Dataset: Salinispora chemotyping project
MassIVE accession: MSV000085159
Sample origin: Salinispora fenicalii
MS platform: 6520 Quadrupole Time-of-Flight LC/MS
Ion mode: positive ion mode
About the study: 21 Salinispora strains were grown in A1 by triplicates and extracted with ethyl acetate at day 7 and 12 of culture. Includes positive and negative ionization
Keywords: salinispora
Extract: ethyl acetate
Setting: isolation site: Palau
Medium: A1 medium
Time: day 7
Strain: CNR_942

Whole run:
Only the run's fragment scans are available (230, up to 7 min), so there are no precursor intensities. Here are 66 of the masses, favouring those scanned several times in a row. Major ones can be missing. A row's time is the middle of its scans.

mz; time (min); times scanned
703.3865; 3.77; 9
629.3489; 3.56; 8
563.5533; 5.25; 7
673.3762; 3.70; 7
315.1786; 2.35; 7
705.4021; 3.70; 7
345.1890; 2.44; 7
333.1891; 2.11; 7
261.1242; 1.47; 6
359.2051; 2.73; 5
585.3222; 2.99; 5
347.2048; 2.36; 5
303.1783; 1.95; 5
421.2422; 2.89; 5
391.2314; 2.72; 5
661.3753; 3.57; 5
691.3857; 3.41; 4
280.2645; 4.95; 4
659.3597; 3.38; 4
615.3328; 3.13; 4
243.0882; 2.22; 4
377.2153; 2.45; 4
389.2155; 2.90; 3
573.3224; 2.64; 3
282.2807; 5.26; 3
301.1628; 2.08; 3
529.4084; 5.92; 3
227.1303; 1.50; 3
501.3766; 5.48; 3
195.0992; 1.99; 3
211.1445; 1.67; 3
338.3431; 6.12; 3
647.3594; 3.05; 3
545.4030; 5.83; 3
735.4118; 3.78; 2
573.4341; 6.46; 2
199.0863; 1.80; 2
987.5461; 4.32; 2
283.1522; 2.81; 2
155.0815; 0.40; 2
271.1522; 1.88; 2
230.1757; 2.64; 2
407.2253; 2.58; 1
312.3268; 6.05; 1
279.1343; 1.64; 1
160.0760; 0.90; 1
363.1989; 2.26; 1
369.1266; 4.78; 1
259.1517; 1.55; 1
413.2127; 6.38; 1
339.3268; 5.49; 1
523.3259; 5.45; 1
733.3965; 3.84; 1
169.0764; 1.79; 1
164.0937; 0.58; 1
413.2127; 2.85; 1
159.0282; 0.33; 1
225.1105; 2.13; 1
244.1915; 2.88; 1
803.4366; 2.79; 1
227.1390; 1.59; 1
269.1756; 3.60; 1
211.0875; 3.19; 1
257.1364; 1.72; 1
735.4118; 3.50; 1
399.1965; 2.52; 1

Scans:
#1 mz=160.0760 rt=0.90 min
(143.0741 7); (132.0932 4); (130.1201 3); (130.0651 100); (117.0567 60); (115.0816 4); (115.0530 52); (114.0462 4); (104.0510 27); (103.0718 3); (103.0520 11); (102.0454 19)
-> Likely formula C10H9NO ([M+H]+, ion C10H10NO+).
Fragment ions: m/z 102.0454 C8H6+• | m/z 115.0530 C9H7+ (CH3NO lost) | m/z 117.0567 C8H7N+• | m/z 130.0651 C9H8N+ (CH2O lost)

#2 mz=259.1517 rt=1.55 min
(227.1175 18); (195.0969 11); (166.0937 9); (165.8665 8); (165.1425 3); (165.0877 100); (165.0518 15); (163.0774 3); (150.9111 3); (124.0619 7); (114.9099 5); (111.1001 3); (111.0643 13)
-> Likely formula C9H18N6O3 ([M+H]+, ion C9H19N6O3+). A better scan would help confirm this.
Fragment ions: m/z 165.0518 C7H7N3O2+• | m/z 165.0877 C6H9N6+
Chance of each structure for C9H18N6O3 [M+H]+: COCNc1nc(NCOC)nc(NCOC)n1 0.41 | COCNc1nc(N)nc(N(COC)COC)n1 0.22 | something else 0.37

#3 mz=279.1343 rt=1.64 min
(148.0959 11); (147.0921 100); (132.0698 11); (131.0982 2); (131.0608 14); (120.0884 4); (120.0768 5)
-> Likely alpha-ribazole, Cc1cc2ncn(C3OC(CO)C(O)C3O)c2cc1C (C14H18N2O4, [M+H]+). Class: Nucleoside and nucleotide analogues.
Fragment ions: m/z 131.0608 C8H7N2+ (C6H12O4 lost) | m/z 147.0921 C9H11N2+ (C5H8O4 lost)
Chance of each structure for C14H18N2O4 [M+H]+: alpha-ribazole, Cc1cc2ncn(C3OC(CO)C(O)C3O)c2cc1C 0.81 | something else 0.19

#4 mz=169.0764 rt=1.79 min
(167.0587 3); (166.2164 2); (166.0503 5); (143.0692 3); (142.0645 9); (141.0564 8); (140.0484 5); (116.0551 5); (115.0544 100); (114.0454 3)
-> Tentatively Norharman, c1ccc2c(c1)[nH]c1cnccc12 (C11H8N2, [M+H]+). Class: Indoles and derivatives.
Fragment ions: m/z 115.0544 C9H7+ (C2H2N2 lost) | m/z 140.0484 C10H6N+ (CH3N lost) | m/z 142.0645 C10H8N+ (HCN lost)
Chance of each structure for C11H8N2 [M+H]+: Norharman, c1ccc2c(c1)[nH]c1cnccc12 0.58 | 5-Carboline, c1ccc2c(c1)[nH]c1ccncc12 0.05 | something else 0.37

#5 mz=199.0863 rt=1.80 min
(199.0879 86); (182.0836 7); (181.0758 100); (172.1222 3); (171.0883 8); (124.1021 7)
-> Likely formula C12H10N2O ([M+H]+, ion C12H11N2O+).
Fragment ions: m/z 181.0758 C12H9N2+ (H2O lost) | m/z 199.0879 C12H11N2O+ (precursor)
Chance of each structure for C12H10N2O [M+H]+: 4-Nitrosodiphenylamine, O=Nc1ccc(Nc2ccccc2)cc1 0.37 | something else 0.63

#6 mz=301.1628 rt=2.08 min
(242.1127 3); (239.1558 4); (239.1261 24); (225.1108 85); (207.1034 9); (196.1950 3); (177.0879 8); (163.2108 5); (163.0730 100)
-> Likely formula C11H20N6O4 ([M+H]+, ion C11H21N6O4+).
Fragment ions: m/z 163.0730 C6H7N6+ | m/z 177.0879 C6H13N2O4+ (C5H8N4 lost) | m/z 225.1108 C10H15N3O3+•
Chance of each structure: COCNc1nc(N(CO)COC)nc(N(CO)COC)n1 as [M+H-H2O]+ 0.18 | COCNc1nc(NC(C)=O)nc(N(COC)COC)n1 as [M+H]+ 0.07 | COCN(CO)c1nc(NCO)nc(N(COC)COC)n1 as [M+H-H2O]+ 0.06 | COCNc1nc(N(C)COC)nc(N(C=O)COC)n1 as [M+H]+ 0.04 | something else 0.65

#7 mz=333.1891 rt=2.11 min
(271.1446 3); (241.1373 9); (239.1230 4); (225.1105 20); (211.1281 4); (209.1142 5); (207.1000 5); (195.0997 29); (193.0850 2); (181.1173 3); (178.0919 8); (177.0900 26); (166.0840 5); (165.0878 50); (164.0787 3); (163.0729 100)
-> Likely formula C12H24N6O5 ([M+H]+, ion C12H25N6O5+).
Fragment ions: m/z 163.0729 C6H7N6+ | m/z 209.1142 C7H17N2O5+ (C5H8N4 lost) | m/z 225.1105 C10H15N3O3+•
Chance of each structure for C12H24N6O5 [M+H]+: COCN(COC)c1nc(NCO)nc(N(COC)COC)n1 0.47 | COCNc1nc(N(CO)COC)nc(N(COC)COC)n1 0.30 | something else 0.23

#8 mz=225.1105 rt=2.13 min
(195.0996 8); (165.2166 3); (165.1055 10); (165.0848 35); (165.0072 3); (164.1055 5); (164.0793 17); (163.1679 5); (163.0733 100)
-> Tentatively 2-[(2,6-diaminopurin-9-yl)methoxy]ethanol, Nc1nc(N)c2ncn(COCCO)c2n1 (C8H12N6O2, [M+H]+). A better scan would help confirm this.
Fragment ions: m/z 163.0733 C6H7N6+ (C2H6O2 lost) | m/z 195.0996 C7H11N6O+ (CH2O lost)
Chance of each structure for C8H12N6O2 [M+H]+: 2-[(2,6-diaminopurin-9-yl)methoxy]ethanol, Nc1nc(N)c2ncn(COCCO)c2n1 0.60 | something else 0.40

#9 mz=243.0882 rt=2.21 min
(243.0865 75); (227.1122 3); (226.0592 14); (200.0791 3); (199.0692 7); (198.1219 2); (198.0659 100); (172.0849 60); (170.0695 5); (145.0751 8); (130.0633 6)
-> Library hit: lumichrome; C12H10N4O2; [M+H]+; Cc1cc2nc3[nH]c(=O)[nH]c(=O)c3nc2cc1C. No standard was run, so an isomer is possible. (Organoheterocyclic compounds > Pteridines and derivatives).
Fragment ions: m/z 145.0751 C9H9N2+ (C3H2N2O2 lost) | m/z 198.0659 C11H8N3O+ (CH3NO lost) | m/z 226.0592 C12H8N3O2+ (NH3 lost) | m/z 243.0865 C12H11N4O2+ (precursor)

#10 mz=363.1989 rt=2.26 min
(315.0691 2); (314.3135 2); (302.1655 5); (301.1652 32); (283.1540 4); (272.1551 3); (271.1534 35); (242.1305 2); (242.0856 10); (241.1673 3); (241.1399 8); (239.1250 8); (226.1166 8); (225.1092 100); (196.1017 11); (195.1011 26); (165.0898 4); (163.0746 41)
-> Likely formula C13H26N6O6 ([M+H]+, ion C13H27N6O6+).
Fragment ions: m/z 225.1092 C7H17N2O6+ (C6H10N4 lost) | m/z 239.1250 C8H19N2O6+ (C5H8N4 lost) | m/z 271.1534 C12H21N3O4+•
Chance of each structure for C13H26N6O6 [M+H]+: COCN(CO)c1nc(N(CO)COC)nc(N(COC)COC)n1 0.51 | COCN(COC)c1nc(N(CO)CO)nc(N(COC)COC)n1 0.08 | something else 0.41

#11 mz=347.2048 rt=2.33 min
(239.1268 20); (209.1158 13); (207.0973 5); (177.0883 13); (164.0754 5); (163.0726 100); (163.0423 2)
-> Tentatively COCNc1nc(N(COC)COC)nc(N(COC)COC)n1 (C13H26N6O5, [M+H]+). Class: Triazines.
Fragment ions: m/z 163.0726 C6H7N6+ | m/z 177.0883 C7H9N6+ | m/z 207.0973 C7H15N2O5+ (C6H12N4 lost) | m/z 239.1268 C11H17N3O3+•
Chance of each structure for C13H26N6O5 [M+H]+: COCNc1nc(N(COC)COC)nc(N(COC)COC)n1 0.69 | something else 0.31

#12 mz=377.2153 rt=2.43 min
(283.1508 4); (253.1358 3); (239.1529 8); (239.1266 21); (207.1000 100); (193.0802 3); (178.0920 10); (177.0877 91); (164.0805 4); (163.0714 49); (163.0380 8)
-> [M+H]+ of C14H28N6O6; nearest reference COCN(CO)c1nc(N(COC)COC)nc(N(COC)COC)n1, or a close isomer.
Fragment ions: m/z 283.1508 C11H19N6O3+

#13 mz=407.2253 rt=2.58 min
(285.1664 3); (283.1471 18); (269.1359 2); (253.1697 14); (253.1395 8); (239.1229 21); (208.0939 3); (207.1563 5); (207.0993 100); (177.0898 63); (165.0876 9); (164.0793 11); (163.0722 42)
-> Likely formula C15H30N6O7 ([M+H]+, ion C15H31N6O7+).
Fragment ions: m/z 177.0898 C11H13O2+ | m/z 207.0993 C8H11N6O+ | m/z 207.1563 C6H19N6O2+ | m/z 239.1229 C8H19N2O6+ (C7H12N4O lost) | m/z 253.1395 C9H21N2O6+ (C6H10N4O lost)
Chance of each structure for C15H30N6O7 [M+H]+: COCOCN(COC)c1nc(N(CO)COC)nc(N(COC)COC)n1 0.49 | something else 0.51

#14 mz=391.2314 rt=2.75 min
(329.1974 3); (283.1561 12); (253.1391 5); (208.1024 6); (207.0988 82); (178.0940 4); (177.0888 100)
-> [M+H]+ of Hexa(methoxymethyl)melamine (C15H30N6O6); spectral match. COCN(COC)c1nc(N(COC)COC)nc(N(COC)COC)n1. Compound class: Organic nitrogen compounds > Organonitrogen compounds.
Fragment ions: m/z 177.0888 C7H9N6+ | m/z 207.0988 C8H11N6O+ | m/z 253.1391 C9H21N2O6+ (C6H10N4 lost)

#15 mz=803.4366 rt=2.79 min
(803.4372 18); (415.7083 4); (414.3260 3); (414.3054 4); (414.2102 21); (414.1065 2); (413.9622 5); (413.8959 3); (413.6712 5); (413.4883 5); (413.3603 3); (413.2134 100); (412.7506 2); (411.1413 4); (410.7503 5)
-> Comes out with scan 14, and the two masses fit one molecule, C15H30N6O6, as [M+H]+ there and [2M+Na]+ here. Likely Hexa(methoxymethyl)melamine, COCN(COC)c1nc(N(COC)COC)nc(N(COC)COC)n1 (C15H30N6O6, [2M+Na]+). This ion alone may not settle the call.

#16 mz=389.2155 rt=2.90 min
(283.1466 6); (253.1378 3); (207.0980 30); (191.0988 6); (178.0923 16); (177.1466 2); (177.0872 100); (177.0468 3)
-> Likely formula C15H28N6O6 ([M+H]+, ion C15H29N6O6+).
Chance of each structure for C15H28N6O6 [M+H]+: COCN(COC)c1nc(N(COC)COC)nc(N2COC(C)OC2)n1 0.10 | COCN(COC)c1nc(N(COC)COC)nc(N(COC)C(C)=O)n1 (in silico) 0.03 | something else 0.87

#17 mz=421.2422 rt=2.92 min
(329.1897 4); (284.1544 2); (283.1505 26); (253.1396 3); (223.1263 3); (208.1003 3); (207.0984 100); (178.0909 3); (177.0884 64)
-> Likely COCOCN(COC)c1nc(N(COC)COC)nc(N(COC)COC)n1 (C16H32N6O7, [M+H]+). Class: Organonitrogen compounds.
Fragment ions: m/z 177.0884 C7H9N6+ | m/z 283.1505 C10H23N2O7+ (C6H10N4 lost)
Chance of each structure for C16H32N6O7 [M+H]+: COCOCN(COC)c1nc(N(COC)COC)nc(N(COC)COC)n1 0.76 | something else 0.24

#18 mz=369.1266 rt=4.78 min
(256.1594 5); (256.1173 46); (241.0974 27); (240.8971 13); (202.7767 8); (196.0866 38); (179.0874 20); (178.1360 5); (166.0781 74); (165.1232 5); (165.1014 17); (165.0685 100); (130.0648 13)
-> Likely formula C21H21O4P ([M+H]+, ion C21H22O4P+). Class: Organic phosphoric acids and derivatives.
Fragment ions: m/z 166.0781 C13H10+•
Chance of each structure for C21H21O4P [M+H]+: Tri-o-tolyl phosphate, Cc1ccccc1OP(=O)(Oc1ccccc1C)Oc1ccccc1C 0.22 | Tri-m-Tolyl Phosphate, Cc1cccc(OP(=O)(Oc2cccc(C)c2)Oc2cccc(C)c2)c1 0.10 | Tris(4-methylphenyl) phosphate, Cc1ccc(OP(=O)(Oc2ccc(C)cc2)Oc2ccc(C)cc2)cc1 0.09 | bis(2-methylphenyl) (3-methylphenyl) phosphate, Cc1cccc(OP(=O)(Oc2ccccc2C)Oc2ccccc2C)c1 0.08 | Cc1ccc(OP(=O)(Oc2cccc(C)c2)Oc2cccc(C)c2)cc1 0.07 | something else 0.44

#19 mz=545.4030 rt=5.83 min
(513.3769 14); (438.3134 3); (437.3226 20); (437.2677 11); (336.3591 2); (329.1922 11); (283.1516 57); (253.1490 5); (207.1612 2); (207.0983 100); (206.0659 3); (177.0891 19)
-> Likely formula C26H52N6O6 ([M+H]+, ion C26H53N6O6+).
Fragment ions: m/z 253.1490 C8H21N4O5+ | m/z 329.1922 C13H25N6O4+ | m/z 513.3769 C25H49N6O5+ (CH4O lost)
Chance of each structure for C26H52N6O6 [M+H]+: CCCCCCCCCCCCOCN(COC)c1nc(N(COC)COC)nc(N(COC)COC)n1 (in silico) 0.22 | something else 0.78

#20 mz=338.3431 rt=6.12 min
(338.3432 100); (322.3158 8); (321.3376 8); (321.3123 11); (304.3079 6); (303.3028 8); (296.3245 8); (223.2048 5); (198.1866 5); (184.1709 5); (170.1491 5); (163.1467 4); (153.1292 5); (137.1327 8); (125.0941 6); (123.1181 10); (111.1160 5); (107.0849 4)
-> Likely the lipid FA 22:1 amide (C22H43NO, [M+H]+).

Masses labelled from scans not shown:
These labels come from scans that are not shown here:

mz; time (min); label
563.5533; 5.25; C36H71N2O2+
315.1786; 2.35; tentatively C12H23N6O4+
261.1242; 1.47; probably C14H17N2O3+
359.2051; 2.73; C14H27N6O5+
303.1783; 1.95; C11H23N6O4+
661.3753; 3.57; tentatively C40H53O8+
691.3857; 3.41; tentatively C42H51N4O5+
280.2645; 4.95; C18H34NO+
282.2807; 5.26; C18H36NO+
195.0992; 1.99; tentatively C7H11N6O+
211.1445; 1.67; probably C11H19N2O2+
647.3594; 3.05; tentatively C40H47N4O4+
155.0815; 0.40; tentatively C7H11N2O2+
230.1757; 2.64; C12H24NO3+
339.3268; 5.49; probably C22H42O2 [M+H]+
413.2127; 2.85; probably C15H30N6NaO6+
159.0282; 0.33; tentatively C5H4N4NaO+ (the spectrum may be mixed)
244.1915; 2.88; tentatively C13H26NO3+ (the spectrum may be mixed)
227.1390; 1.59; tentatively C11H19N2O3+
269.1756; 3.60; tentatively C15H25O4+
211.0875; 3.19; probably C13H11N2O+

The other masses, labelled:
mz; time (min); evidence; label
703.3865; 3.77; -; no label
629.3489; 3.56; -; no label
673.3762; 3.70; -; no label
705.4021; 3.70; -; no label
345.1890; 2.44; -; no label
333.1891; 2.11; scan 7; probably C12H24N6O5 [M+H]+
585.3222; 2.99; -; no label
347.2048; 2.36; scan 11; tentatively COCNc1nc(N(COC)COC)nc(N(COC)COC)n1, C13H26N6O5 [M+H]+, usually a lab contaminant
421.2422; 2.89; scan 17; likely COCOCN(COC)c1nc(N(COC)COC)nc(N(COC)COC)n1, C16H32N6O7 [M+H]+, usually a lab contaminant
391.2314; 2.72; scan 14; putatively Hexa(methoxymethyl)melamine, C15H30N6O6 [M+H]+, usually a lab contaminant
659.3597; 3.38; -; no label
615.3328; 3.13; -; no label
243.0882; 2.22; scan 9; putatively lumichrome, C12H10N4O2 [M+H]+
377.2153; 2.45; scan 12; tentatively COCN(CO)c1nc(N(COC)COC)nc(N(COC)COC)n1 or an isomer, C14H28N6O6 [M+H]+, usually a lab contaminant
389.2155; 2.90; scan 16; probably C15H28N6O6 [M+H]+
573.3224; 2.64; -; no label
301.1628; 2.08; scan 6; probably C11H20N6O4 [M+H]+
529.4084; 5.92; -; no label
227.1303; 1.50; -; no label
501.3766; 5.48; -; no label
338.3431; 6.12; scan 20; likely FA 22:1 amide, C22H43NO [M+H]+, usually a lab contaminant
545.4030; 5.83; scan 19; probably C26H52N6O6 [M+H]+
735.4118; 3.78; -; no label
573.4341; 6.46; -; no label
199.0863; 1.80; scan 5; probably C12H10N2O [M+H]+
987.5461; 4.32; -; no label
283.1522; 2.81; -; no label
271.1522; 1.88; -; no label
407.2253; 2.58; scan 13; probably C15H30N6O7 [M+H]+
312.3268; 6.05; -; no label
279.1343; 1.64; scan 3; likely alpha-ribazole, C14H18N2O4 [M+H]+
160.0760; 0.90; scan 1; probably C10H9NO [M+H]+
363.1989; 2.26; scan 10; probably C13H26N6O6 [M+H]+
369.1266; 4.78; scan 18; probably C21H21O4P [M+H]+
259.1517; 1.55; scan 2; probably C9H18N6O3 [M+H]+
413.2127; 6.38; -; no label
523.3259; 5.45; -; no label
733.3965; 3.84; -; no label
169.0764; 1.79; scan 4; tentatively Norharman, C11H8N2 [M+H]+
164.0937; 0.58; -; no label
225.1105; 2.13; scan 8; tentatively 2-[(2,6-diaminopurin-9-yl)methoxy]ethanol, C8H12N6O2 [M+H]+
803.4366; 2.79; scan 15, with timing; probably [2M+Na]+ of the molecule that gives 391.2314 (putatively Hexa(methoxymethyl)melamine), usually a lab contaminant
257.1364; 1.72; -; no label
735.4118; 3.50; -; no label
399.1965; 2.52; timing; probably [M+Na]+ of the molecule that gives 377.2153 (tentatively COCN(CO)c1nc(N(COC)COC)nc(N(COC)COC)n1 or an isomer), usually a lab contaminant

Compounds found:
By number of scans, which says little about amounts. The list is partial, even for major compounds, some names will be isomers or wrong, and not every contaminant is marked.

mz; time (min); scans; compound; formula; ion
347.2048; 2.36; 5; tentatively COCNc1nc(N(COC)COC)nc(N(COC)COC)n1, usually a lab contaminant; C13H26N6O5; [M+H]+
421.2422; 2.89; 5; likely COCOCN(COC)c1nc(N(COC)COC)nc(N(COC)COC)n1, usually a lab contaminant; C16H32N6O7; [M+H]+
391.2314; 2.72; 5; putatively Hexa(methoxymethyl)melamine, usually a lab contaminant; C15H30N6O6; [M+H]+
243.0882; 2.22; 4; putatively lumichrome; C12H10N4O2; [M+H]+
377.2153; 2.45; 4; tentatively COCN(CO)c1nc(N(COC)COC)nc(N(COC)COC)n1 or an isomer, usually a lab contaminant; C14H28N6O6; [M+H]+
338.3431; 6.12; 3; likely FA 22:1 amide, usually a lab contaminant; C22H43NO; [M+H]+
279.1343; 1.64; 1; likely alpha-ribazole; C14H18N2O4; [M+H]+
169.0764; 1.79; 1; tentatively Norharman; C11H8N2; [M+H]+
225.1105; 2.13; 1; tentatively 2-[(2,6-diaminopurin-9-yl)methoxy]ethanol; C8H12N6O2; [M+H]+